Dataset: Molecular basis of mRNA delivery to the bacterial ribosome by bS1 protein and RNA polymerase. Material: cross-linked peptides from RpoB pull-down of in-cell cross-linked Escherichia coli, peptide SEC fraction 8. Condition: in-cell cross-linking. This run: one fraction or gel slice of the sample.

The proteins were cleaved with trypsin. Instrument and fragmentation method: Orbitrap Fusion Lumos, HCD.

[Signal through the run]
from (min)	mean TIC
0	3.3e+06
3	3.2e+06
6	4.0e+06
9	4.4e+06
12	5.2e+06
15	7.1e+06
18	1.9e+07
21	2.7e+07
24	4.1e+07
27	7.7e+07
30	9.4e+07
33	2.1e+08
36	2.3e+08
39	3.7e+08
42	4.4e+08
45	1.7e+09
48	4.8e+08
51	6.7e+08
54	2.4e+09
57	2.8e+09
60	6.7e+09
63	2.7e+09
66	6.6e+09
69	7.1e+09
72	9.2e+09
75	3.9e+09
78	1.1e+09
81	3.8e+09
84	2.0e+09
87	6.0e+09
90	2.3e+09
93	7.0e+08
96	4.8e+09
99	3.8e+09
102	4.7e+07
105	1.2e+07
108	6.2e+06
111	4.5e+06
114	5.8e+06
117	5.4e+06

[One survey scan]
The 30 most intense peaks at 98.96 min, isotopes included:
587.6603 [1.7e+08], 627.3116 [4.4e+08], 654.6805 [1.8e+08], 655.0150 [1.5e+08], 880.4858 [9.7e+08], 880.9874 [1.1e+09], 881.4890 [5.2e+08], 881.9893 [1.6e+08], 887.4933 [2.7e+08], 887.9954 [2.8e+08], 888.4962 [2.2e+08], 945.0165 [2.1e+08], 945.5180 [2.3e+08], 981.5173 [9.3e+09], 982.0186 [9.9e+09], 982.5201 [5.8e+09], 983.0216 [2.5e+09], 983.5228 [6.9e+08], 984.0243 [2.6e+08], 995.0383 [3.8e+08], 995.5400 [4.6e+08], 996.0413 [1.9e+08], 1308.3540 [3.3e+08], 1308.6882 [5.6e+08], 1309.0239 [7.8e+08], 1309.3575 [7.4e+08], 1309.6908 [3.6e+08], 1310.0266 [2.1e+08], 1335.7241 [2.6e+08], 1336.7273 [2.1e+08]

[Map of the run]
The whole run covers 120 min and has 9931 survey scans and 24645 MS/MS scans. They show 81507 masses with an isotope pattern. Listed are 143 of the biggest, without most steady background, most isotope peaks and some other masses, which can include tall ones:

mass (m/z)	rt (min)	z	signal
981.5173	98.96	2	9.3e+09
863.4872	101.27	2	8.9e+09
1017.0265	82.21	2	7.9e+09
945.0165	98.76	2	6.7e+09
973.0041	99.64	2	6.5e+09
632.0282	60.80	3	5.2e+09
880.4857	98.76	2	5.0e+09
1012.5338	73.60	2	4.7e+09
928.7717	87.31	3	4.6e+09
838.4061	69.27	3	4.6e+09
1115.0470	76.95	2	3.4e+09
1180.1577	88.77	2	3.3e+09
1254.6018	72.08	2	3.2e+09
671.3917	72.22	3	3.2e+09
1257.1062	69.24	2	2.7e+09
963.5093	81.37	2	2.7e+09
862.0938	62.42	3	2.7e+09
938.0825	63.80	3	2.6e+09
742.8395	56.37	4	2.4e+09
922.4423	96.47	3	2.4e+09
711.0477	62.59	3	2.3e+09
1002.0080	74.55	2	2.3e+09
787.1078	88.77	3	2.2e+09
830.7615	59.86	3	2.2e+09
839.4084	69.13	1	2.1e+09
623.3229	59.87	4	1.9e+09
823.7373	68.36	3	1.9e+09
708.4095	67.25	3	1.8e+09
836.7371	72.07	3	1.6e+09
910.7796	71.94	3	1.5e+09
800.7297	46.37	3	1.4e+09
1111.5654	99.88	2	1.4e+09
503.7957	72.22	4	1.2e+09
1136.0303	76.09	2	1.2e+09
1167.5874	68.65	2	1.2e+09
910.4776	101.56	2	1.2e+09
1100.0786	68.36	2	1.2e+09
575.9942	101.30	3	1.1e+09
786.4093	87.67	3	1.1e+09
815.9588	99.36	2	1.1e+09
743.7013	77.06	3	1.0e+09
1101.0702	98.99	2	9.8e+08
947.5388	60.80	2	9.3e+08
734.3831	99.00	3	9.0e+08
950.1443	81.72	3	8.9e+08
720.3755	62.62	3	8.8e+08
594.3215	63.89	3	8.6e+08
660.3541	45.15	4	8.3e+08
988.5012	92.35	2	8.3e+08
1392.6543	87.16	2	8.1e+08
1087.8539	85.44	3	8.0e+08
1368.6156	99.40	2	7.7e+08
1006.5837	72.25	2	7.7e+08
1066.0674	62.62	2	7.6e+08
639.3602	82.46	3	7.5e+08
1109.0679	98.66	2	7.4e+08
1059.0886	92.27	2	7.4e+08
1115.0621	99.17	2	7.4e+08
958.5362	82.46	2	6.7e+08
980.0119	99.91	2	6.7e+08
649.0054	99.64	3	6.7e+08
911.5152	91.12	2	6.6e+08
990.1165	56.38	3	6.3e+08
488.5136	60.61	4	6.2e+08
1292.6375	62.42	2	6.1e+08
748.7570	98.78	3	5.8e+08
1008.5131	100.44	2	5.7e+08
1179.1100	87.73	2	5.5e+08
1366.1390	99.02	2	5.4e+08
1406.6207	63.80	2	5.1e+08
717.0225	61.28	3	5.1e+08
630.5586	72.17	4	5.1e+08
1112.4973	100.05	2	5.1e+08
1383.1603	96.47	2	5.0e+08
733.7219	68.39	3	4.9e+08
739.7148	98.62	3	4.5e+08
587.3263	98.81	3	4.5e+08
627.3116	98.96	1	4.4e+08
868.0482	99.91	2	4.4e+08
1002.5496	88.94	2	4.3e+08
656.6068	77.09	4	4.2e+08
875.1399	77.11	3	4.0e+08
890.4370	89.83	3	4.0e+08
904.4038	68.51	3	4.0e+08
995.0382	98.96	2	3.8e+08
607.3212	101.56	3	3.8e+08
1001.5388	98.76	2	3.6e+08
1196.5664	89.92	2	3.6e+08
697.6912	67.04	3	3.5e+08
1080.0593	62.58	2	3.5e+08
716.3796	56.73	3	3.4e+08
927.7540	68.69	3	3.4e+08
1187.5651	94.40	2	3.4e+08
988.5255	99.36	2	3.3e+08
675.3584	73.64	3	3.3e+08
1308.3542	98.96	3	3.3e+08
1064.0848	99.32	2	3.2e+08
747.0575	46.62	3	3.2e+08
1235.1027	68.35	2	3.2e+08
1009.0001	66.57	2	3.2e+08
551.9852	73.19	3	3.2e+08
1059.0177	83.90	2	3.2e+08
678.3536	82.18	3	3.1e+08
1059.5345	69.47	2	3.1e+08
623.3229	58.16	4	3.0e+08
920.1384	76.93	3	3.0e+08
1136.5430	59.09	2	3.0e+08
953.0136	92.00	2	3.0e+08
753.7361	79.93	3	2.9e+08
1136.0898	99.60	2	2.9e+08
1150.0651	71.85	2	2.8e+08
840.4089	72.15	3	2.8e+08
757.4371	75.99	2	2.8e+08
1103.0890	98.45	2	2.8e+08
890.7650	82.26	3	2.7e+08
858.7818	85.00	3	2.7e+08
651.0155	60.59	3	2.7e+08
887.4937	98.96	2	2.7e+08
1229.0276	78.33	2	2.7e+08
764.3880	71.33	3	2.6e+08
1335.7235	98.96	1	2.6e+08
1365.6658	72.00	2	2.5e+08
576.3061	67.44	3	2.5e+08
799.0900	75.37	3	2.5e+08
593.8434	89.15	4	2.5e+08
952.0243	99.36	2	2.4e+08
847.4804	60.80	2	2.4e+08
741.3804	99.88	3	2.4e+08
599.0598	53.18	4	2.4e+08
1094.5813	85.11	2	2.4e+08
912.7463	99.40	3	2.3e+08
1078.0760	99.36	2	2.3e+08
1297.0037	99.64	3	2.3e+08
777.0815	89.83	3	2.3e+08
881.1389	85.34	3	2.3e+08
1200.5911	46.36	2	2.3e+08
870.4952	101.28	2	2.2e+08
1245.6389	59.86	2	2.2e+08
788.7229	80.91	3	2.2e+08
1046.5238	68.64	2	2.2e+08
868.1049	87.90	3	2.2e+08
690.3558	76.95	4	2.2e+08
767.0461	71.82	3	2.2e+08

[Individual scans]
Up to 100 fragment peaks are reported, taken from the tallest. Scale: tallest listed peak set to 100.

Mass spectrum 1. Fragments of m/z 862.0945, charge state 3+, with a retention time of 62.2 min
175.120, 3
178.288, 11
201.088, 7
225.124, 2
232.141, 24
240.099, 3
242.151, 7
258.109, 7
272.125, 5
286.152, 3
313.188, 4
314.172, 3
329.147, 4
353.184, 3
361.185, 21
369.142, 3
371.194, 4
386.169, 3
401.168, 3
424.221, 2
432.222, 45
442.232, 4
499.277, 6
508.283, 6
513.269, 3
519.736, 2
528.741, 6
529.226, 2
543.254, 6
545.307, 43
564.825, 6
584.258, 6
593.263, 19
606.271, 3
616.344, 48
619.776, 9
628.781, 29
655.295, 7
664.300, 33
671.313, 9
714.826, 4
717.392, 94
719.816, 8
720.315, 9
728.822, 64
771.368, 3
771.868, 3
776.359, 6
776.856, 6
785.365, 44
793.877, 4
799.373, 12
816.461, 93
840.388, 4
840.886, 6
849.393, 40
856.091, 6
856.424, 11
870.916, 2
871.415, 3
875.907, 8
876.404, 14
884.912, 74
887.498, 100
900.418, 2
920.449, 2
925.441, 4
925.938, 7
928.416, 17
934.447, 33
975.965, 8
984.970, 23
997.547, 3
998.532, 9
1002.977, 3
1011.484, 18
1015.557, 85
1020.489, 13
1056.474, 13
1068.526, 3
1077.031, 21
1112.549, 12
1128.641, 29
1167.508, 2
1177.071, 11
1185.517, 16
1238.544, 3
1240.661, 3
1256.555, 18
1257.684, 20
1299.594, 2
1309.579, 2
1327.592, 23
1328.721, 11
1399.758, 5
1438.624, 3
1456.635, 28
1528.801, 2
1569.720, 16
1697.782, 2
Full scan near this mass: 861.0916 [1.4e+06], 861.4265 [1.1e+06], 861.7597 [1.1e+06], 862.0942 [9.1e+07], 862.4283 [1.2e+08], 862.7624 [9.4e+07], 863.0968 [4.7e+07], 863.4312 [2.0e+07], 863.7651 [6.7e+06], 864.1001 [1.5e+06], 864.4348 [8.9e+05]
Assignments: 175.120 (y1) | 232.141 (y2) | 361.185 (y3) | 432.222 (y4) | 545.307 (y5) | 616.344 (y6) | 717.392 (y7) | 816.461 (y8) | 887.498 (y9) | 1015.557 (y10) | 508.283 (y10(2+)) | 1128.641 (y11) | 564.825 (y11(2+)) | 1257.684 (y12) | 1328.721 (y13) | 1399.758 (y14) | 1528.801 (y15) | 286.152 (b2) | 543.254 (b4) | 671.313 (b5) | 799.373 (b6) | 928.416 (b7) | 1056.474 (b8) | 528.741 (b8(2+)) | 1185.517 (b9) | 593.263 (b9(2+)) | 1256.555 (b10) | 628.781 (b10(2+)) | 1327.592 (b11) | 664.300 (b11(2+)) | 1456.635 (b12) | 728.822 (b12(2+)) | 1569.720 (b13) | 785.365 (b13(2+)) | 1697.782 (b14) | 849.393 (b14(2+)) | 884.912 (b15(2+)) | 934.447 (b16(2+)) | 984.970 (b17(2+)) | 1020.489 (b18(2+)) | 1077.031 (b19(2+)) | 1112.549 (b20(2+)) | 1177.071 (b21(2+)) | 997.547 (y10-18) | 998.532 (y10-17) | 499.277 (y10-18(2+)) | 1240.661 (y12-17) | 519.736 (b8-18(2+)) | 1167.508 (b9-18) | 584.258 (b9-18(2+)) | 1238.544 (b10-18) | 619.776 (b10-18(2+)) | 1309.579 (b11-18) | 655.295 (b11-18(2+)) | 1438.624 (b12-18) | 719.816 (b12-18(2+)) | 720.315 (b12-17(2+)) | 776.359 (b13-18(2+)) | 776.856 (b13-17(2+)) | 840.388 (b14-18(2+)) | 840.886 (b14-17(2+)) | 875.907 (b15-18(2+)) | 876.404 (b15-17(2+)) | 925.441 (b16-18(2+)) | 925.938 (b16-17(2+)) | 975.965 (b17-18(2+)) | 1011.484 (b18-18(2+)) | 1068.526 (b19-17(2+)) | 900.418 (a7) | 1299.594 (a11) | 856.091 (precursor-18(3+)) | 856.424 (precursor-17(3+)) | 201.088 (EA internal) | 240.099 (QE-18 internal) | 242.151 (LQ internal) | 258.109 (QE internal) | 272.125 (EAA internal) | 313.188 (LQA internal) | 314.172 (AEL internal) | 329.147 (QEA internal) | 353.184 (ELQ-18 internal) | 371.194 (ELQ internal) | 386.169 (QEQ internal) | 401.168 (EAAE internal) | 442.232 (AELQ internal)
Ranking:
1) ERQEQQEQEAAELQAVTAIAEGR, probability 0.99
Source protein: DNA-directed RNA polymerase subunit omega (rpoZ, P0A802)

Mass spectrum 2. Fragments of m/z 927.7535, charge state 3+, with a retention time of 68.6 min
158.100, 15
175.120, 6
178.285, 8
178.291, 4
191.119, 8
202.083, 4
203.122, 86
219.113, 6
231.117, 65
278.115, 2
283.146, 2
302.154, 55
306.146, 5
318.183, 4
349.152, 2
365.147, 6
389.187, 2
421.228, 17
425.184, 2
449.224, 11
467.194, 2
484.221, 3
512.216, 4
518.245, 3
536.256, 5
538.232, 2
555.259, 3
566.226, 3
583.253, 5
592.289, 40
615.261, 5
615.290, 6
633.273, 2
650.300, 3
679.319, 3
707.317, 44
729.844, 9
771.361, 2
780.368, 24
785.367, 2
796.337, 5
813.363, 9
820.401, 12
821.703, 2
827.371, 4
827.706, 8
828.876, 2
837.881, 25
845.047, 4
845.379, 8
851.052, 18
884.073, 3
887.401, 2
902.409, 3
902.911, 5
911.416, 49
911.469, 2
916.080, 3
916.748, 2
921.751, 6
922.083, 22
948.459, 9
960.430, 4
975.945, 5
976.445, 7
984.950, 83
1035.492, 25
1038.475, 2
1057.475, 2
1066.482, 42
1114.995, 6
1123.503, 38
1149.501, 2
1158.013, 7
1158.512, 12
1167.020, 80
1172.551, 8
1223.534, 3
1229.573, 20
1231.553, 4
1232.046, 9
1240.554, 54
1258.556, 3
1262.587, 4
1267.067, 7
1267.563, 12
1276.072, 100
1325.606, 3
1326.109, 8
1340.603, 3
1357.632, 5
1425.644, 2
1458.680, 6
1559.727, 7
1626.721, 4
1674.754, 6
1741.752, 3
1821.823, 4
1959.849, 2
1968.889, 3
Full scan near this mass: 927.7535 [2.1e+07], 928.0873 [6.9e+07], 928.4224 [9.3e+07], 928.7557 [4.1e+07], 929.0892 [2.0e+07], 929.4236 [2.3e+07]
Assignments: 175.120 (y1) | 592.289 (y5) | 707.317 (y6) | 820.401 (y7) | 948.459 (y8) | 1035.492 (y9) | 518.245 (y9(2+)) | 1172.551 (y10) | 1229.573 (y11) | 615.290 (y11(2+)) | 1357.632 (y12) | 679.319 (y12(2+)) | 1458.680 (y13) | 729.844 (y13(2+)) | 1559.727 (y14) | 780.368 (y14(2+)) | 1674.754 (y15) | 837.881 (y15(2+)) | 1821.823 (y16) | 911.416 (y16(2+)) | 1968.889 (y17) | 984.950 (y17(2+)) | 1066.482 (y18(2+)) | 1123.503 (y19(2+)) | 1167.020 (y20(2+)) | 1240.554 (y21(2+)) | 827.371 (y21(3+)) | 1276.072 (y22(2+)) | 851.052 (y22(3+)) | 1325.606 (y23(2+)) | 884.073 (y23(3+)) | 231.117 (b2) | 302.154 (b3) | 449.224 (b4) | 536.256 (b5) | 650.300 (b6) | 813.363 (b7) | 960.430 (b8) | 1340.603 (y12-17) | 771.361 (y14-18(2+)) | 828.876 (y15-18(2+)) | 902.409 (y16-18(2+)) | 902.911 (y16-17(2+)) | 975.945 (y17-18(2+)) | 976.445 (y17-17(2+)) | 1057.475 (y18-18(2+)) | 1158.013 (y20-18(2+)) | 1158.512 (y20-17(2+)) | 1231.553 (y21-18(2+)) | 1232.046 (y21-17(2+)) | 1267.067 (y22-18(2+)) | 1267.563 (y22-17(2+)) | 633.273 (b6-17) | 796.337 (b7-17) | 1114.995 (b20-18(2+)) | 203.122 (a2) | 421.228 (a4) | 785.367 (a7) | 921.751 (precursor-18(3+)) | 922.083 (precursor-17(3+)) | 191.119 (AF-28 internal) | 202.083 (SN internal) | 219.113 (AF internal) | 278.115 (NY internal) | 306.146 (AFS internal) | 318.183 (VAF internal) | 349.152 (FSN internal) | 365.147 (SNY internal) | 425.184 (NYF internal) | 512.216 (FSNY internal) | 827.706 (y21(3+) 13C) | 1326.109 (y23(2+) 13C)
Ranking:
1) MVAFSNYFFDTTQGHSQIN(+0.98)GC(+57.02)TVR, probability 0.99
Source protein: Tryptophanase (tnaA, Q8XB34)

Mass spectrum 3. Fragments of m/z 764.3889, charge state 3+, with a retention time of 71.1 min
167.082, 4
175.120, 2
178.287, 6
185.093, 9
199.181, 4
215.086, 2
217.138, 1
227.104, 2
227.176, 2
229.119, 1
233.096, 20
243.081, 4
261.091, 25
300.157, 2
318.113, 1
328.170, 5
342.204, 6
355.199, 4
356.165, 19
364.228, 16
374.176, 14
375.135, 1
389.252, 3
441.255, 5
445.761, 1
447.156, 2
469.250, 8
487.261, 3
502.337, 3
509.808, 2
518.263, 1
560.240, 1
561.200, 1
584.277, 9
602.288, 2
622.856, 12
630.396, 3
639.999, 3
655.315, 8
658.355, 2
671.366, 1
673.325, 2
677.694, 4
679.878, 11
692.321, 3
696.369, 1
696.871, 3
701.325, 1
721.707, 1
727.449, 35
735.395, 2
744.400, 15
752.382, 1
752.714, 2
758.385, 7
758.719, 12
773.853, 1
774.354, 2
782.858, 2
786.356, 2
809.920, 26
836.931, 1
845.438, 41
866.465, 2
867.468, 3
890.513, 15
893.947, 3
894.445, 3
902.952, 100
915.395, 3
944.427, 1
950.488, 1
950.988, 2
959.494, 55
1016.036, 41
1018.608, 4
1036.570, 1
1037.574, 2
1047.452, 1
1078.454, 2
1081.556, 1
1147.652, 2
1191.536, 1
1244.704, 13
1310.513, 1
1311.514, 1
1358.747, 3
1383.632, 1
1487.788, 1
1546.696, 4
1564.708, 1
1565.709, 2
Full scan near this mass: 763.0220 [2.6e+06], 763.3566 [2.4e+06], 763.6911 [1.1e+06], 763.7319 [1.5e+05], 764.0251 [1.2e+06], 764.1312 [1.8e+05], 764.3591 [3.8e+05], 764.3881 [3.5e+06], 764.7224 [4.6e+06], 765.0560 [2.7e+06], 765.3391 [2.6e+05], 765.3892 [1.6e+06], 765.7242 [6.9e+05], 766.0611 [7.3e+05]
Assignments: 175.120 (y1) | 389.252 (y3) | 502.337 (y4) | 630.396 (y5) | 727.449 (y6) | 364.228 (y6(2+)) | 890.513 (y7) | 445.761 (y7(2+)) | 1018.608 (y8) | 509.808 (y8(2+)) | 1147.652 (y9) | 1244.704 (y10) | 622.856 (y10(2+)) | 1358.747 (y11) | 679.878 (y11(2+)) | 1487.788 (y12) | 744.400 (y12(2+)) | 809.920 (y13(2+)) | 845.438 (y14(2+)) | 902.952 (y15(2+)) | 959.494 (y16(2+)) | 639.999 (y16(3+)) | 1016.036 (y17(2+)) | 677.694 (y17(3+)) | 1081.556 (y18(2+)) | 261.091 (b2) | 374.176 (b3) | 487.261 (b4) | 602.288 (b5) | 673.325 (b6) | 1047.452 (b9) | 701.325 (b12(2+)) | 1564.708 (b13) | 782.858 (b13(2+)) | 671.366 (y11-17(2+)) | 735.395 (y12-18(2+)) | 836.931 (y14-17(2+)) | 893.947 (y15-18(2+)) | 894.445 (y15-17(2+)) | 950.488 (y16-18(2+)) | 950.988 (y16-17(2+)) | 243.081 (b2-18) | 356.165 (b3-18) | 469.250 (b4-18) | 584.277 (b5-18) | 655.315 (b6-18) | 786.356 (b7-18) | 915.395 (b8-18) | 1383.632 (b12-18) | 692.321 (b12-18(2+)) | 1546.696 (b13-18) | 773.853 (b13-18(2+)) | 233.096 (a2) | 758.385 (precursor-18(3+)) | 758.719 (precursor-17(3+)) | 199.181 (LL-28 internal) | 227.104 (PE internal) | 227.176 (LL internal) | 229.119 (LD internal) | 300.157 (LDA internal) | 318.113 (DAM internal) | 342.204 (LLD internal) | 355.199 (PEK internal) | 375.135 (MEN internal) | 447.156 (DAME internal) | 518.263 (PEKY internal) | 774.354 (b13-18(2+) 13C) | 1565.709 (b13 13C)
Ranking:
1) EMLLDAMENPEKYPQLTIR, probability 0.99
Source protein: Formate acetyltransferase 1 (pflB, P09373)

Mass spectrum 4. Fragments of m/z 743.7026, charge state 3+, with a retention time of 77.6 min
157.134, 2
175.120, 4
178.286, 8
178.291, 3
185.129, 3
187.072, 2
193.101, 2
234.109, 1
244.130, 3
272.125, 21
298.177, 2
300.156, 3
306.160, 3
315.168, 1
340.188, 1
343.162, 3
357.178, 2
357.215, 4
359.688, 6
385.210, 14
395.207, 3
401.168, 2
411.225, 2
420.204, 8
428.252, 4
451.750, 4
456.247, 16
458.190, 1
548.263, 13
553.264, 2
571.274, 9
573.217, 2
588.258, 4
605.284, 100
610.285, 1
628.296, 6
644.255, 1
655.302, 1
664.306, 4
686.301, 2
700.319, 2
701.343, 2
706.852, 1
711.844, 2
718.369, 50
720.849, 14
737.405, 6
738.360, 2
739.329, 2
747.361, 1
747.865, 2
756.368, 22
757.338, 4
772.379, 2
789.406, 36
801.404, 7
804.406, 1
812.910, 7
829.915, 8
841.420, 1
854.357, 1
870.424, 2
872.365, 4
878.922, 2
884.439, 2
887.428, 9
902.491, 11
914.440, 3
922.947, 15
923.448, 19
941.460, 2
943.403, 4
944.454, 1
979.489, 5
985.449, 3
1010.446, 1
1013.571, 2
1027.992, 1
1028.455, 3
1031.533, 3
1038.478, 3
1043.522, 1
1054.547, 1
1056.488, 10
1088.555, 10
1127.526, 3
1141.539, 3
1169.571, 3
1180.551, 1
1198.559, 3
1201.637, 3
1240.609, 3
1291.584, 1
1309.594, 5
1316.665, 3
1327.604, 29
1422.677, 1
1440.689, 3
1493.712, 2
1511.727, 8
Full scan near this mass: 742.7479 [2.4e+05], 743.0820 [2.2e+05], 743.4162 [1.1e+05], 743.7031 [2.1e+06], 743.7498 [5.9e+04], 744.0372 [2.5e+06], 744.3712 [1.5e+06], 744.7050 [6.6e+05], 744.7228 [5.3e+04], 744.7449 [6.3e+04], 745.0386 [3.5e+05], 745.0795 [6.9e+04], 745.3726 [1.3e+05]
Assignments: 175.120 (y1) | 306.160 (y2) | 420.204 (y3) | 548.263 (y4) | 605.284 (y5) | 718.369 (y6) | 359.688 (y6(2+)) | 789.406 (y7) | 395.207 (y7(2+)) | 902.491 (y8) | 451.750 (y8(2+)) | 1031.533 (y9) | 1088.555 (y10) | 1201.637 (y11) | 1316.665 (y12) | 801.404 (y15(2+)) | 829.915 (y16(2+)) | 887.428 (y17(2+)) | 922.947 (y18(2+)) | 979.489 (y19(2+)) | 272.125 (b3) | 385.210 (b4) | 456.247 (b5) | 571.274 (b6) | 628.296 (b7) | 1028.455 (b11) | 1141.539 (b12) | 1198.559 (b13) | 1327.604 (b14) | 1440.689 (b15) | 1511.727 (b16) | 588.258 (y5-17) | 701.343 (y6-17) | 772.379 (y7-17) | 878.922 (y17-17(2+)) | 914.440 (y18-17(2+)) | 553.264 (b6-18) | 610.285 (b7-18) | 1010.446 (b11-18) | 1180.551 (b13-18) | 1309.594 (b14-18) | 1422.677 (b15-18) | 1493.712 (b16-18) | 244.130 (a3) | 357.215 (a4) | 428.252 (a5) | 157.134 (LA-28 internal) | 185.129 (LA internal) | 187.072 (AD internal) | 300.156 (LAD internal) | 343.162 (GPST internal) | 357.178 (LADG internal) | 401.168 (PSTD internal) | 923.448 (y18(2+) 13C)
Ranking:
1) GDVLADGPSTDLGELALGQNMR, probability 0.99
Source protein: DNA-directed RNA polymerase subunit beta (rpoB, P0A8V4)

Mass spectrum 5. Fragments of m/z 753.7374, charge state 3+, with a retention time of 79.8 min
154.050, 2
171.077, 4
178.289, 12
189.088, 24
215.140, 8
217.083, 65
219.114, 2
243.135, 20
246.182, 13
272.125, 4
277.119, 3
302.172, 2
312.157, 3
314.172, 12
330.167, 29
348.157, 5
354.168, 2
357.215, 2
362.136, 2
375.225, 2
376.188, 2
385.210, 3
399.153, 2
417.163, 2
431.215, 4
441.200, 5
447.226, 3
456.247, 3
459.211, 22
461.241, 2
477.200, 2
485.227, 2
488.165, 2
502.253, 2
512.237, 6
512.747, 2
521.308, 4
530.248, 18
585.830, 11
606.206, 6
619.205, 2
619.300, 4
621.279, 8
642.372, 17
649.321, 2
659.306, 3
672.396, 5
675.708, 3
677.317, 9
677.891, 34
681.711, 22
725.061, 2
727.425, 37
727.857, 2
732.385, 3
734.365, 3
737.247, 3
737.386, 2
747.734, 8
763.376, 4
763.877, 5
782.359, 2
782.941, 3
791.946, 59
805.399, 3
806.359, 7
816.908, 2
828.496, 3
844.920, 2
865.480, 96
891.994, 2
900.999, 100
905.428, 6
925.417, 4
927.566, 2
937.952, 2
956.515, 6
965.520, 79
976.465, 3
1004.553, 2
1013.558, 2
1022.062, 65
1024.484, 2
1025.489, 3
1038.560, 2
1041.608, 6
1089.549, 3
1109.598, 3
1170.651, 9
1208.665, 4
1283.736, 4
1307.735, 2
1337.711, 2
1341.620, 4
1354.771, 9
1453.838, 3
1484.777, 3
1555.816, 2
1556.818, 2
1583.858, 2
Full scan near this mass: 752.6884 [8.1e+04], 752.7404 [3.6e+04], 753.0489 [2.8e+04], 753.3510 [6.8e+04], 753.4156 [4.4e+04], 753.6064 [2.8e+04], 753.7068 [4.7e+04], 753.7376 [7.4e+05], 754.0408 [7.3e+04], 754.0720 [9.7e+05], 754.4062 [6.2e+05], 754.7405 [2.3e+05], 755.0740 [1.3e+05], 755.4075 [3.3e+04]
Assignments: 246.182 (y2) | 375.225 (y3) | 672.396 (y6) | 828.496 (y7) | 927.566 (y8) | 1041.608 (y9) | 521.308 (y9(2+)) | 1170.651 (y10) | 585.830 (y10(2+)) | 1283.736 (y11) | 642.372 (y11(2+)) | 1354.771 (y12) | 677.891 (y12(2+)) | 1453.838 (y13) | 727.425 (y13(2+)) | 791.946 (y14(2+)) | 865.480 (y15(2+)) | 900.999 (y16(2+)) | 965.520 (y17(2+)) | 1022.062 (y18(2+)) | 681.711 (y18(3+)) | 217.083 (b2) | 330.167 (b3) | 459.211 (b4) | 530.248 (b5) | 677.317 (b6) | 806.359 (b7) | 905.428 (b8) | 976.465 (b9) | 1089.549 (b10) | 357.215 (y3-18) | 782.941 (y14-18(2+)) | 891.994 (y16-18(2+)) | 956.515 (y17-18(2+)) | 1013.558 (y18-17(2+)) | 312.157 (b3-18) | 441.200 (b4-18) | 512.237 (b5-18) | 659.306 (b6-18) | 189.088 (a2) | 302.172 (a3) | 431.215 (a4) | 502.253 (a5) | 649.321 (a6) | 747.734 (precursor-18(3+)) | 215.140 (EL-28 internal) | 219.114 (AF internal) | 243.135 (EL internal) | 277.119 (FE internal) | 314.172 (LEA internal) | 348.157 (EAF internal) | 376.188 (FEV internal) | 447.226 (AFEV internal) | 456.247 (LENV internal) | 461.241 (LEAF internal) | 477.200 (EAFE internal)
Ranking:
1) SELEAFEVALENVRPTVEVK, probability 0.99
Source protein: Small ribosomal subunit protein uS7 (rpsG, P02359)

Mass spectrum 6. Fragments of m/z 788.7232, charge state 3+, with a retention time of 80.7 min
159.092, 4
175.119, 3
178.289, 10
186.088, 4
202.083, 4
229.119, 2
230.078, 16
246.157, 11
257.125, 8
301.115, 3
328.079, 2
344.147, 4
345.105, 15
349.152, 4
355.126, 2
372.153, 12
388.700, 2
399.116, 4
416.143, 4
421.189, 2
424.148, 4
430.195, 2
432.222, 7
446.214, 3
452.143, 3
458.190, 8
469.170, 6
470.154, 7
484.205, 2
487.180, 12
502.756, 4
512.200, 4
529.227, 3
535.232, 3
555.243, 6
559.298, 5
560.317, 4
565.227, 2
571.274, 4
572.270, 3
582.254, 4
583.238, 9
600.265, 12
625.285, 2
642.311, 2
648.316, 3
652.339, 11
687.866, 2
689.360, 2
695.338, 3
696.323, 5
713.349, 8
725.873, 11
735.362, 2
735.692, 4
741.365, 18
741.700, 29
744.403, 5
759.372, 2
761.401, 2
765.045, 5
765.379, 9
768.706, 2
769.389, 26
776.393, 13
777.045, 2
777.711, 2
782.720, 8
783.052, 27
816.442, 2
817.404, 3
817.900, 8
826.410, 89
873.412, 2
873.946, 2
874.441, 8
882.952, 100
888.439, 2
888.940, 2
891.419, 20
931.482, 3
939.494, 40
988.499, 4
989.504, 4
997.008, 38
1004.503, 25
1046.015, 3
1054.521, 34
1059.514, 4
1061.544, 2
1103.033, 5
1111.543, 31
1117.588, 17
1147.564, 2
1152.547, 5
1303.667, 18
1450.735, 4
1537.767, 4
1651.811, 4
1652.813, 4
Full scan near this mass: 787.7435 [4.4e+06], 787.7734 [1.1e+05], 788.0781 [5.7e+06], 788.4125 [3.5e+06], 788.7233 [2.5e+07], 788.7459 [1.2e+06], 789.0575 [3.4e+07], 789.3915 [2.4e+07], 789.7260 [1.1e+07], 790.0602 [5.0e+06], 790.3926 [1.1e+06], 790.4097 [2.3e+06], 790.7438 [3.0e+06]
Assignments: 175.119 (y1) | 246.157 (y2) | 432.222 (y4) | 560.317 (y5) | 689.360 (y6) | 776.393 (y7) | 388.700 (y7(2+)) | 891.419 (y8) | 446.214 (y8(2+)) | 1004.503 (y9) | 502.756 (y9(2+)) | 1117.588 (y10) | 559.298 (y10(2+)) | 1303.667 (y11) | 652.339 (y11(2+)) | 1450.735 (y12) | 725.873 (y12(2+)) | 1537.767 (y13) | 769.389 (y13(2+)) | 1651.811 (y14) | 826.410 (y14(2+)) | 882.952 (y15(2+)) | 939.494 (y16(2+)) | 997.008 (y17(2+)) | 1054.521 (y18(2+)) | 1111.543 (y19(2+)) | 741.365 (y19(3+)) | 765.045 (y20(3+)) | 257.125 (b3) | 372.153 (b4) | 487.180 (b5) | 600.265 (b6) | 713.349 (b7) | 759.372 (y7-17) | 873.412 (y8-18) | 817.404 (y14-18(2+)) | 817.900 (y14-17(2+)) | 873.946 (y15-18(2+)) | 874.441 (y15-17(2+)) | 988.499 (y17-17(2+)) | 1046.015 (y18-17(2+)) | 1103.033 (y19-17(2+)) | 355.126 (b4-17) | 469.170 (b5-18) | 470.154 (b5-17) | 582.254 (b6-18) | 583.238 (b6-17) | 695.338 (b7-18) | 696.323 (b7-17) | 572.270 (a6) | 782.720 (precursor-18(3+)) | 783.052 (precursor-17(3+)) | 186.088 (AN internal) | 202.083 (NS internal) | 229.119 (DL internal) | 230.078 (ND internal) | 301.115 (AND internal) | 344.147 (DDL internal) | 345.105 (NDD internal) | 349.152 (NSF internal) | 416.143 (ANDD internal) | 421.189 (SFW internal) | 458.190 (NDDL internal) | 535.232 (NSFW internal) | 159.092 (imm. W) | 741.700 (y19(3+) 13C) | 765.379 (y20(3+) 13C) | 1652.813 (y14 13C)
Ranking:
1) AANDDLLNSFWLLDSEKGEAR, probability 0.99
Source protein: Autonomous glycyl radical cofactor (grcA, P68067)

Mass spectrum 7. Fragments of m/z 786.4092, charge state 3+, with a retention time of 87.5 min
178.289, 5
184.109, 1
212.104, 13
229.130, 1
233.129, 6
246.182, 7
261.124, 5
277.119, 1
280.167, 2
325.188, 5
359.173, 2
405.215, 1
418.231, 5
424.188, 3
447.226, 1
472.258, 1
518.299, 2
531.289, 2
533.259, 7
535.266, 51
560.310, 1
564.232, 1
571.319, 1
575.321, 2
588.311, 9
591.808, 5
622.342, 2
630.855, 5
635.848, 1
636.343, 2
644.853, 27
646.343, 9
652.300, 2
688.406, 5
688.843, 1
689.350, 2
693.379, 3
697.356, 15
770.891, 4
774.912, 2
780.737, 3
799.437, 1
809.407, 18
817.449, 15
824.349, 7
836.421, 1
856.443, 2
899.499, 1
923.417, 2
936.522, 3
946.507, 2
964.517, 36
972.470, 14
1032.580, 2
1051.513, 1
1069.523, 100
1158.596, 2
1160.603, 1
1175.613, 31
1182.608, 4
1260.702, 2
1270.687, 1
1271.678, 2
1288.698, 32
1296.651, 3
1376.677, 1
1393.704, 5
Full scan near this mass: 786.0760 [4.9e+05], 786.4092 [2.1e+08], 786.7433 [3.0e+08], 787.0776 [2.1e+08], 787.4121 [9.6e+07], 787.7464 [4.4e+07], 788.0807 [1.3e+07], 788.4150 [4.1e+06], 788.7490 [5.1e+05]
Assignments: 246.182 (y2) | 418.231 (y4) | 533.259 (y5) | 646.343 (y6) | 809.407 (y7) | 972.470 (y8) | 1069.523 (y9) | 535.266 (y9(2+)) | 1182.608 (y10) | 591.808 (y10(2+)) | 1296.651 (y11) | 1393.704 (y12) | 697.356 (y12(2+)) | 770.891 (y13(2+)) | 405.215 (b3) | 518.299 (b4) | 575.321 (b5) | 688.406 (b6) | 817.449 (b7) | 964.517 (b8) | 531.289 (b9(2+)) | 1175.613 (b10) | 588.311 (b10(2+)) | 1288.698 (b11) | 644.853 (b11(2+)) | 693.379 (b12(2+)) | 774.912 (b13(2+)) | 856.443 (b14(2+)) | 1051.513 (y9-18) | 1376.677 (y12-17) | 688.843 (y12-17(2+)) | 799.437 (b7-18) | 946.507 (b8-18) | 1158.596 (b10-17) | 1270.687 (b11-18) | 1271.678 (b11-17) | 635.848 (b11-18(2+)) | 636.343 (b11-17(2+)) | 936.522 (a8) | 1260.702 (a11) | 780.737 (precursor-17(3+)) | 184.109 (PN-28 internal) | 212.104 (PN internal) | 233.129 (PY-28 internal) | 261.124 (PY internal) | 277.119 (FE internal) | 325.188 (PNL internal) | 359.173 (FPN internal) | 424.188 (PYY internal) | 447.226 (FELG internal) | 472.258 (FPNL internal) | 652.300 (PYYID internal) | 689.350 (y12-17(2+) 13C)
Ranking:
1) KFELGLEFPNLPYYIDGDVK, probability 0.99
Source protein: Glutathione S-transferase class-mu 26 kDa isozyme (P08515, Schistosoma japonicum)

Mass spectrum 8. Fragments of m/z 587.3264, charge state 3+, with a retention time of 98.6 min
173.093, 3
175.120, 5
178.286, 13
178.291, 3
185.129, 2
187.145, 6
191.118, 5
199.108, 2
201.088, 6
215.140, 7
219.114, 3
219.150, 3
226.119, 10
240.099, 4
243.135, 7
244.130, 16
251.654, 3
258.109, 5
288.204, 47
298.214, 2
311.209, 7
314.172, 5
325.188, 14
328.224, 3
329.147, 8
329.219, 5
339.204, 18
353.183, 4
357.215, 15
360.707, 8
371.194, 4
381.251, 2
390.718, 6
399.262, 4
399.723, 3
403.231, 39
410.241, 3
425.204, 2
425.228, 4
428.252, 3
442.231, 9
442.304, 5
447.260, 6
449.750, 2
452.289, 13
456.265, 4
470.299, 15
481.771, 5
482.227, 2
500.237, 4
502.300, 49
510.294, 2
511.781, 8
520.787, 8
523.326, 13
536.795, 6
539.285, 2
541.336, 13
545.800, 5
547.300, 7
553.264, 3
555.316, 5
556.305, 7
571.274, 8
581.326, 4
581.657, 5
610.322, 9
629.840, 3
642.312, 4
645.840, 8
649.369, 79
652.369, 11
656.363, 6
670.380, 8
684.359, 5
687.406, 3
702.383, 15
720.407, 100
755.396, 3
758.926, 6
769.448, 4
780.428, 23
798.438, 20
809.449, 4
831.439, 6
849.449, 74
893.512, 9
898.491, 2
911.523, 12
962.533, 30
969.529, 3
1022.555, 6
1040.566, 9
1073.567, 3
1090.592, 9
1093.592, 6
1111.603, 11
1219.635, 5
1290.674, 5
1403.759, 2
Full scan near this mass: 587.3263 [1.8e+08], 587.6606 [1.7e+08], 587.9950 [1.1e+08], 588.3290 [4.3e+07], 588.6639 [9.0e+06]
Assignments: 175.120 (y1) | 288.204 (y2) | 403.231 (y3) | 502.300 (y4) | 251.654 (y4(2+)) | 649.369 (y5) | 325.188 (y5(2+)) | 720.407 (y6) | 360.707 (y6(2+)) | 849.449 (y7) | 425.228 (y7(2+)) | 962.533 (y8) | 481.771 (y8(2+)) | 1090.592 (y9) | 545.800 (y9(2+)) | 1219.635 (y10) | 610.322 (y10(2+)) | 1290.674 (y11) | 645.840 (y11(2+)) | 1403.759 (y12) | 702.383 (y12(2+)) | 758.926 (y13(2+)) | 809.449 (y14(2+)) | 244.130 (b3) | 357.215 (b4) | 470.299 (b5) | 541.336 (b6) | 670.380 (b7) | 798.438 (b8) | 911.523 (b9) | 1040.566 (b10) | 1111.603 (b11) | 831.439 (y7-18) | 1073.567 (y9-17) | 536.795 (y9-18(2+)) | 226.119 (b3-18) | 339.204 (b4-18) | 452.289 (b5-18) | 523.326 (b6-18) | 652.369 (b7-18) | 780.428 (b8-18) | 893.512 (b9-18) | 1022.555 (b10-18) | 1093.592 (b11-18) | 329.219 (a4) | 442.304 (a5) | 581.326 (precursor-18(3+)) | 581.657 (precursor-17(3+)) | 173.093 (AT internal) | 185.129 (LA internal) | 187.145 (TI-28 internal) | 191.118 (AF-28 internal) | 201.088 (AE internal) | 215.140 (TI internal) | 219.114 (AF internal) | 240.099 (EQ-18 internal) | 243.135 (LE internal) | 258.109 (EQ internal) | 298.214 (ILA internal) | 314.172 (LAE internal) | 328.224 (TIL internal) | 329.147 (AEQ internal) | 353.183 (EQL-18 internal) | 371.194 (EQL internal) | 399.262 (ATIL internal) | 442.231 (LAEQ internal) | 500.237 (EQLE internal)
Ranking:
1) AATILAEQLEAFVDLR, probability 0.99
Source protein: DNA-directed RNA polymerase subunit alpha (rpoA, P0A7Z6)

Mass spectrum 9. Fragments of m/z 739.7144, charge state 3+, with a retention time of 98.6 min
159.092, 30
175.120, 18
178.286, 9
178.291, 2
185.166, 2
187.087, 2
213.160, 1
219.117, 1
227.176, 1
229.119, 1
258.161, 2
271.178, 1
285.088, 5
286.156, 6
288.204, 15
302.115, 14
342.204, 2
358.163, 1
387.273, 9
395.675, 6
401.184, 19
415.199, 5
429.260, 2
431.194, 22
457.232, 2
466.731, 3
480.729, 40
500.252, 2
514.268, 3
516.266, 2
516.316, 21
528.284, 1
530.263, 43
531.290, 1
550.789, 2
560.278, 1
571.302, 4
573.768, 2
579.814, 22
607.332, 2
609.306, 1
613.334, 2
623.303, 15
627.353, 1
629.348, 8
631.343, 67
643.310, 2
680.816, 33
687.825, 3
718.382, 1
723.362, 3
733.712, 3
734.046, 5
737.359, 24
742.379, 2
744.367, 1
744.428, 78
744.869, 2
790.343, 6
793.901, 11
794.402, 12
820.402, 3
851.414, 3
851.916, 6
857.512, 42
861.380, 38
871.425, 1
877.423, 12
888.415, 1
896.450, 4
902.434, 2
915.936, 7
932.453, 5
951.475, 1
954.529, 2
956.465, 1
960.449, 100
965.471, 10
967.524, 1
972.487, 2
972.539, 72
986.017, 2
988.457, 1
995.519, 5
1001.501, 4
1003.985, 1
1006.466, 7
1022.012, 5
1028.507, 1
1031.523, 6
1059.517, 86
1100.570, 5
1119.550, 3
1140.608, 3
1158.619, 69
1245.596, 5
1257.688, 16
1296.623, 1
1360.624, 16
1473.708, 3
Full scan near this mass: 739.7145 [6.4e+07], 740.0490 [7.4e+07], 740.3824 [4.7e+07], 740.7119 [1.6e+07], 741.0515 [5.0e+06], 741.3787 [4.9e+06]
Assignments: 175.120 (y1) | 288.204 (y2) | 387.273 (y3) | 516.316 (y4) | 631.343 (y5) | 744.428 (y6) | 857.512 (y7) | 429.260 (y7(2+)) | 972.539 (y8) | 1158.619 (y9) | 579.814 (y9(2+)) | 1257.688 (y10) | 629.348 (y10(2+)) | 986.017 (y16(2+)) | 790.343 (b6) | 395.675 (b6(2+)) | 861.380 (b7) | 431.194 (b7(2+)) | 960.449 (b8) | 480.729 (b8(2+)) | 1059.517 (b9) | 530.263 (b9(2+)) | 1245.596 (b10) | 623.303 (b10(2+)) | 1360.624 (b11) | 680.816 (b11(2+)) | 1473.708 (b12) | 737.359 (b12(2+)) | 793.901 (b13(2+)) | 851.414 (b14(2+)) | 915.936 (b15(2+)) | 965.471 (b16(2+)) | 1022.012 (b17(2+)) | 271.178 (y2-17) | 613.334 (y5-18) | 954.529 (y8-18) | 1140.608 (y9-18) | 571.302 (y9-17(2+)) | 896.450 (b8-64) | 995.519 (b9-64) | 1296.623 (b11-64) | 956.465 (b16-18(2+)) | 219.117 (a2) | 932.453 (a8) | 1031.523 (a9) | 718.382 (precursor-64(3+)) | 733.712 (precursor-18(3+)) | 734.046 (precursor-17(3+)) | 227.176 (IL internal) | 229.119 (VE internal) | 258.161 (VW-28 internal) | 286.156 (VW internal) | 302.115 (WD internal) | 342.204 (DIL internal) | 358.163 (LDE internal) | 401.184 (VWD internal) | 415.199 (WDI internal) | 457.232 (DILD internal) | 500.252 (VVWD internal) | 514.268 (VERE internal) | 528.284 (WDIL internal) | 159.092 (imm. W) | 794.402 (b13(2+) 13C) | 851.916 (b14(2+) 13C)
Ranking:
1) M(+15.99)VEREEAVVWDILDEVIR, probability 0.99
Source protein: DNA-directed RNA polymerase subunit beta' (rpoC, P0A8T8)
Another precursor seems to contribute: VLYFESYVVIEGGMTNLER (3+, m/z 740.38): 213.160 (b2) | 531.290 (y4) | 820.402 (y7) | 877.423 (y8) | 902.434 (b7) | 1001.501 (b8) | 1006.466 (y9) | 1100.570 (b9) | 1119.550 (y10)

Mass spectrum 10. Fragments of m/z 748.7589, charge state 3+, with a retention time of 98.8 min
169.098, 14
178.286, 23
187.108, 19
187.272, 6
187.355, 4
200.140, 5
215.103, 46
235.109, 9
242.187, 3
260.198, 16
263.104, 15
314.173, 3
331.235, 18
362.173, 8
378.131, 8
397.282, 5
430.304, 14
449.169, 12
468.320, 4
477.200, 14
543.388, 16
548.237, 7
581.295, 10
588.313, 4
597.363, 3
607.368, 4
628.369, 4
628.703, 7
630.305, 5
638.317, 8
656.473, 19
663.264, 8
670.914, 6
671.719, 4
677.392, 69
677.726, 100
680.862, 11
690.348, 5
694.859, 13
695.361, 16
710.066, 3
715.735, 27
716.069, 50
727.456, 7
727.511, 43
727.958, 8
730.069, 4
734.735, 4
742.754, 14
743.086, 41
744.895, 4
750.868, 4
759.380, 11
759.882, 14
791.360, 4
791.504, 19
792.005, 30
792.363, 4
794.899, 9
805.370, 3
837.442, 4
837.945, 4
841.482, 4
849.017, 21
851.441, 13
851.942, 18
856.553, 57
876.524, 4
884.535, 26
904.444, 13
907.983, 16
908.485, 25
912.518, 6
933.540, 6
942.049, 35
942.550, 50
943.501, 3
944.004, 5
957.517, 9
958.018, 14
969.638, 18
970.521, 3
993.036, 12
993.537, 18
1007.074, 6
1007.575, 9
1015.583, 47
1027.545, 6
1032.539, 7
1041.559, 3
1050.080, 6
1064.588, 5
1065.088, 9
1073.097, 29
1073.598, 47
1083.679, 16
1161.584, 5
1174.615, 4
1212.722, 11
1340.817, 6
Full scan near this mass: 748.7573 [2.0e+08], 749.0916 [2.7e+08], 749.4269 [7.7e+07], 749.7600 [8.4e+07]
Assignments: 260.198 (y2) | 331.235 (y3) | 430.304 (y4) | 543.388 (y5) | 656.473 (y6) | 727.511 (y7) | 856.553 (y8) | 969.638 (y9) | 1083.679 (y10) | 1212.722 (y11) | 1340.817 (y12) | 670.914 (y12(2+)) | 727.456 (y13(2+)) | 791.504 (y14(2+)) | 849.017 (y15(2+)) | 884.535 (y16(2+)) | 942.049 (y17(2+)) | 628.369 (y17(3+)) | 1015.583 (y18(2+)) | 677.392 (y18(3+)) | 1073.097 (y19(2+)) | 715.735 (y19(3+)) | 215.103 (b2) | 362.173 (b3) | 477.200 (b4) | 548.237 (b5) | 663.264 (b6) | 791.360 (b7) | 904.444 (b8) | 1032.539 (b9) | 1161.584 (b10) | 581.295 (b10(2+)) | 638.317 (b11(2+)) | 694.859 (b12(2+)) | 759.380 (b13(2+)) | 794.899 (b14(2+)) | 851.441 (b15(2+)) | 907.983 (b16(2+)) | 957.517 (b17(2+)) | 993.036 (b18(2+)) | 242.187 (y2-18) | 933.540 (y17-17(2+)) | 1007.074 (y18-17(2+)) | 1064.588 (y19-17(2+)) | 750.868 (b13-17(2+)) | 187.108 (a2) | 742.754 (precursor-18(3+)) | 743.086 (precursor-17(3+)) | 235.109 (DF-28 internal) | 263.104 (DF internal) | 314.173 (LEA internal) | 378.131 (DFD internal) | 397.282 (ALLV internal) | 449.169 (DFDA internal) | 628.703 (y17(3+) 13C) | 677.726 (y18(3+) 13C) | 695.361 (b12(2+) 13C) | 716.069 (y19(3+) 13C) | 727.958 (y13(2+) 13C) | 759.882 (b13(2+) 13C) | 792.005 (y14(2+) 13C) | 792.363 (b7 13C) | 851.942 (b15(2+) 13C) | 908.485 (b16(2+) 13C) | 942.550 (y17(2+) 13C) | 958.018 (b17(2+) 13C) | 993.537 (b18(2+) 13C) | 1007.575 (y18-17(2+) 13C) | 1065.088 (y19-17(2+) 13C) | 1073.598 (y19(2+) 13C)
Ranking:
1) VDFDADKLKENLEALLVALK, probability 0.99
Source protein: Large ribosomal subunit protein uL1 (rplA, P0A7L2)

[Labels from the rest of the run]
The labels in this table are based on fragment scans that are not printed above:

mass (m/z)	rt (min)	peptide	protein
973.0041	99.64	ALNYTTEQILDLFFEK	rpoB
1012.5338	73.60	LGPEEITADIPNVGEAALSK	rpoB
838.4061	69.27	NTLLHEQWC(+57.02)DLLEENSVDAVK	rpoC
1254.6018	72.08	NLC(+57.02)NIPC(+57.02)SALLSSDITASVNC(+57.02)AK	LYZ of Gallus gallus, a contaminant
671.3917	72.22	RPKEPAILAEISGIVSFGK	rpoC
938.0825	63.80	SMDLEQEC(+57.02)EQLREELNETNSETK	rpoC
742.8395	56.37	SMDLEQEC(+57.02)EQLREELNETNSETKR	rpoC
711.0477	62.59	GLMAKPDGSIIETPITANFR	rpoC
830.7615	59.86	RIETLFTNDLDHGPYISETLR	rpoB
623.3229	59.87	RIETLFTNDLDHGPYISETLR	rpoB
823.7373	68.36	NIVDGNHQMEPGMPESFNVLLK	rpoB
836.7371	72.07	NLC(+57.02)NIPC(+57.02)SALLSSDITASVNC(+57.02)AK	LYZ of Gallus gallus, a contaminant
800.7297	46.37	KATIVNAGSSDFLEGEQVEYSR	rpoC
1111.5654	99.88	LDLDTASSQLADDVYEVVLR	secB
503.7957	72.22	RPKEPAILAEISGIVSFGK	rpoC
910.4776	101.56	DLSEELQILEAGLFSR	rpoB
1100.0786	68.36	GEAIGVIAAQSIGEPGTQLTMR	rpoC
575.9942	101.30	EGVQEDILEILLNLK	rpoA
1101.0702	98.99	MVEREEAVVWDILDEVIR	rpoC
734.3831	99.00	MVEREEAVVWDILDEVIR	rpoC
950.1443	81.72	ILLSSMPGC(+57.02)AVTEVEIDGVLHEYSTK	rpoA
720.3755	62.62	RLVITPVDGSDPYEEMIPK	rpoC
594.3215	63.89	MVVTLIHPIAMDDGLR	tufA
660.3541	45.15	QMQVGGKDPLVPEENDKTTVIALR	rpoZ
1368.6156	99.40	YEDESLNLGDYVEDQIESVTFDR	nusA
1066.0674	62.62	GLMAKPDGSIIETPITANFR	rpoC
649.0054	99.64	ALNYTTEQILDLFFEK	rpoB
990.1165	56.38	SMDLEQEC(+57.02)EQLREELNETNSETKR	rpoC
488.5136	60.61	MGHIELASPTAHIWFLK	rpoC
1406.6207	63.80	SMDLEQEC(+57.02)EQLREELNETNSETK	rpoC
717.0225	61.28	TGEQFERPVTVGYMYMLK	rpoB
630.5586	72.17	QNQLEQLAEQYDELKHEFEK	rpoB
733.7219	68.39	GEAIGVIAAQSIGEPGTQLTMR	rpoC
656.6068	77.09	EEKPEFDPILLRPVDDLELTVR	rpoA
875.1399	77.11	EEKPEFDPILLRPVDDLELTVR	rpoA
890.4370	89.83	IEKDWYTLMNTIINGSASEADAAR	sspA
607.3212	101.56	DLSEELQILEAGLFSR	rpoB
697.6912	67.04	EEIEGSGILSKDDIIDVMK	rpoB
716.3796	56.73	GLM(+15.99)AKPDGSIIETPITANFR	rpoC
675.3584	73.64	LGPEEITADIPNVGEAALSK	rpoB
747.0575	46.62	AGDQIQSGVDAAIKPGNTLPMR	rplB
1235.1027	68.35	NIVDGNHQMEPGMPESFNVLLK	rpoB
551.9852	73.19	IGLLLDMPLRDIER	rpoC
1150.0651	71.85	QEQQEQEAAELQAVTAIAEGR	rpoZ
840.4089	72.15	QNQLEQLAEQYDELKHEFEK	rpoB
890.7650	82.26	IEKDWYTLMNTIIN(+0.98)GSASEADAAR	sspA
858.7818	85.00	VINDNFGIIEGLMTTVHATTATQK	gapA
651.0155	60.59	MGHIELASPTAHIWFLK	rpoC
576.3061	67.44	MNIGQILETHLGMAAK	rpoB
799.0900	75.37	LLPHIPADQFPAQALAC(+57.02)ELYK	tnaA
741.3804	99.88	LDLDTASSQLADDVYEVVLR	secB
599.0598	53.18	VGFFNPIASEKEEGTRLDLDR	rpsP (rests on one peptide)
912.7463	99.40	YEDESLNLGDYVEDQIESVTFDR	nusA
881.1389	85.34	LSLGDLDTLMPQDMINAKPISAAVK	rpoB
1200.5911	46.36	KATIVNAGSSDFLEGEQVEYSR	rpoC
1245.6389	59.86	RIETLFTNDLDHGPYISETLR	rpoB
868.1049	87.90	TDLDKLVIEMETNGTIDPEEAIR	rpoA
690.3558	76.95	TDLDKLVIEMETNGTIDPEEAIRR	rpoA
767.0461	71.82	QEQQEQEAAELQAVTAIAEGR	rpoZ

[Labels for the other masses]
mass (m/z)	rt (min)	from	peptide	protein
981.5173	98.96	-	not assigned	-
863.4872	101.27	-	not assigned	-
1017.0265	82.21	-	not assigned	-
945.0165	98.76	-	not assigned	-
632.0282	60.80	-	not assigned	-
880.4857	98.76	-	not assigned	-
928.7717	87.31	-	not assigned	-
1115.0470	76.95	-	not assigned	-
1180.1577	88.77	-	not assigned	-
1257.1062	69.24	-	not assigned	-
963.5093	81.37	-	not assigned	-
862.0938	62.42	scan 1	ERQEQQEQEAAELQAVTAIAEGR	rpoZ
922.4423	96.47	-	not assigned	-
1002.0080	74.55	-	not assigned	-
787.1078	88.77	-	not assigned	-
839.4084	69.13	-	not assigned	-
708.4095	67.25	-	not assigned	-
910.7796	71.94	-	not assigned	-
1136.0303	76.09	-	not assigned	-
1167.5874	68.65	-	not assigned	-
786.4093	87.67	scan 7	KFELGLEFPNLPYYIDGDVK	Glutathione S-transferase class-mu 26 kDa isozyme (P08515)
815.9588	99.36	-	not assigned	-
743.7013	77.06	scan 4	GDVLADGPSTDLGELALGQNMR	rpoB
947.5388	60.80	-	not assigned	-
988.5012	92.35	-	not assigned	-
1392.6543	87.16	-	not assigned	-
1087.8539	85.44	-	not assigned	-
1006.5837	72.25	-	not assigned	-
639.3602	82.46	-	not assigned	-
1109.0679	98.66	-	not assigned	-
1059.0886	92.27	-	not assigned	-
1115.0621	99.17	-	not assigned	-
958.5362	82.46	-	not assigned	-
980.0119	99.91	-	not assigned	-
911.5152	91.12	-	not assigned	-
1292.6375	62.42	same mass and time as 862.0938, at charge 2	ERQEQQEQEAAELQAVTAIAEGR	rpoZ
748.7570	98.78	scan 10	VDFDADKLKENLEALLVALK	rplA
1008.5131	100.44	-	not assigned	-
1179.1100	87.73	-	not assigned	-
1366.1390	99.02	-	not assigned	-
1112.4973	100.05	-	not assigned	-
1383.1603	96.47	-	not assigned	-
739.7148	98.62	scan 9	M(+15.99)VEREEAVVWDILDEVIR	rpoC
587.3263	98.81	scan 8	AATILAEQLEAFVDLR	rpoA
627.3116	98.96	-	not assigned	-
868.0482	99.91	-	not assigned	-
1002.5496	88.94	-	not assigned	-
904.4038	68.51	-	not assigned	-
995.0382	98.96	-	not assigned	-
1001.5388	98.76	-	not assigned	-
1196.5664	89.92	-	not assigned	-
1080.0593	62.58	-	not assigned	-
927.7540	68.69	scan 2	MVAFSNYFFDTTQGHSQIN(+0.98)GC(+57.02)TVR	tnaA
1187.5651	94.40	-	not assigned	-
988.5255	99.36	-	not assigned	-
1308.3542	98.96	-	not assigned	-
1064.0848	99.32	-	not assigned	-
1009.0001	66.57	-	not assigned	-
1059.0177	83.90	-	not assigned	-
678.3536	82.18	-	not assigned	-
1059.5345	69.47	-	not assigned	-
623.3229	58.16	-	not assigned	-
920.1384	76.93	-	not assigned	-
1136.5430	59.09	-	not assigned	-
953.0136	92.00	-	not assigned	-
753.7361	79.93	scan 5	SELEAFEVALENVRPTVEVK	rpsG
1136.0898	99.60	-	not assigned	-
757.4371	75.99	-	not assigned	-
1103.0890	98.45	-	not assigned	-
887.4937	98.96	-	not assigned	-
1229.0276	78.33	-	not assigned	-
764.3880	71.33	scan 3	EMLLDAMENPEKYPQLTIR	pflB
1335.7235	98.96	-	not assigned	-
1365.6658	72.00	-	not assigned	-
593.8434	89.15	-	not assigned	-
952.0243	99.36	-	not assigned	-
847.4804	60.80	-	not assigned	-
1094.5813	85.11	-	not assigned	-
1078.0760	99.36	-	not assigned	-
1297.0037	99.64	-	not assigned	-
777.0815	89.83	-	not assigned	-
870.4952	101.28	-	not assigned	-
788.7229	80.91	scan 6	AANDDLLNSFWLLDSEKGEAR	grcA
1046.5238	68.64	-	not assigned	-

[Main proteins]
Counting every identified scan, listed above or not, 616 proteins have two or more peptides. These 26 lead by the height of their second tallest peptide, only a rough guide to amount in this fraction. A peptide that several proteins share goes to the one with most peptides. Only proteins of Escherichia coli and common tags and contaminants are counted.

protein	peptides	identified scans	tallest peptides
DNA-directed RNA polymerase subunit beta' (rpoC, P0A8T8)	66	660	4.6e+09 3.2e+09 2.6e+09
DNA-directed RNA polymerase subunit beta (rpoB, P0A8V4)	74	573	5.6e+09 2.2e+09 1.9e+09
DNA-directed RNA polymerase subunit alpha (rpoA, P0A7Z6)	23	274	1.1e+09 8.9e+08 7.1e+08
Elongation factor Tu (tufA, P0A6N3)	11	100	3.3e+09 8.6e+08 1.8e+08
DNA-directed RNA polymerase subunit omega (rpoZ, P0A802)	10	117	2.7e+09 8.3e+08 2.2e+08
Tryptophanase (tnaA, Q8XB34)	13	45	3.4e+08 2.5e+08 6.9e+07
Small ribosomal subunit protein uS3 (rpsC, P0A7V5)	9	32	1.9e+08 1.8e+08 1.9e+07
Formate acetyltransferase 1 (pflB, P09373)	17	82	2.6e+08 1.4e+08 8.3e+07
RNA polymerase-associated protein RapA (rapA, P60241)	23	107	1.6e+08 1.3e+08 5.4e+07
Stringent starvation protein A (sspA, P0ACA5)	13	58	4.0e+08 1.3e+08 5.8e+07
Large ribosomal subunit protein uL13 (rplM, P0AA12)	4	25	1.8e+08 1.2e+08 9.7e+06
Chaperone protein DnaK (dnaK, P0A6Z0)	19	90	1.2e+08 1.1e+08 7.8e+07
Enolase (eno, P0A6Q1)	14	44	1.4e+08 9.6e+07 5.6e+07
Uridine phosphorylase (udp, P12758)	4	31	1.2e+08 8.8e+07 1.1e+07
Transcription termination/antitermination protein NusA (nusA, P0AFF8)	22	89	2.3e+08 8.4e+07 7.4e+07
Transcriptional regulatory protein CpxR (cpxR, P0AE89)	5	14	1.4e+08 8.2e+07 1.4e+07
Glyceraldehyde-3-phosphate dehydrogenase A (gapA, P0A9B4)	11	51	2.7e+08 7.7e+07 6.4e+07
Trigger factor (tig, P0A851)	6	13	1.3e+08 7.5e+07 2.2e+07
3-mercaptopyruvate sulfurtransferase (sseA, P58388)	6	13	9.9e+07 7.4e+07 4.1e+06
ATP-dependent Clp protease proteolytic subunit (clpP, P0A6G9)	5	20	7.2e+07 6.6e+07 2.7e+07
Large ribosomal subunit protein uL22 (rplV, P61177)	6	32	1.8e+08 5.7e+07 2.7e+07
Small ribosomal subunit protein bS1 (rpsA, P0AG69)	16	68	1.5e+08 5.5e+07 5.2e+07
RNA polymerase sigma factor RpoD (rpoD, P00579)	10	60	1.2e+08 5.1e+07 4.4e+07
Glutathione S-transferase class-mu 26 kDa isozyme (P08515, Schistosoma japonicum)	11	110	1.1e+09 4.9e+07 2.7e+07
Chaperonin GroEL (groEL, P0A6F7)	13	45	5.4e+07 4.9e+07 4.3e+07
Adenylosuccinate synthetase (purA, P0A7D6)	6	10	5.1e+07 4.6e+07 4.9e+06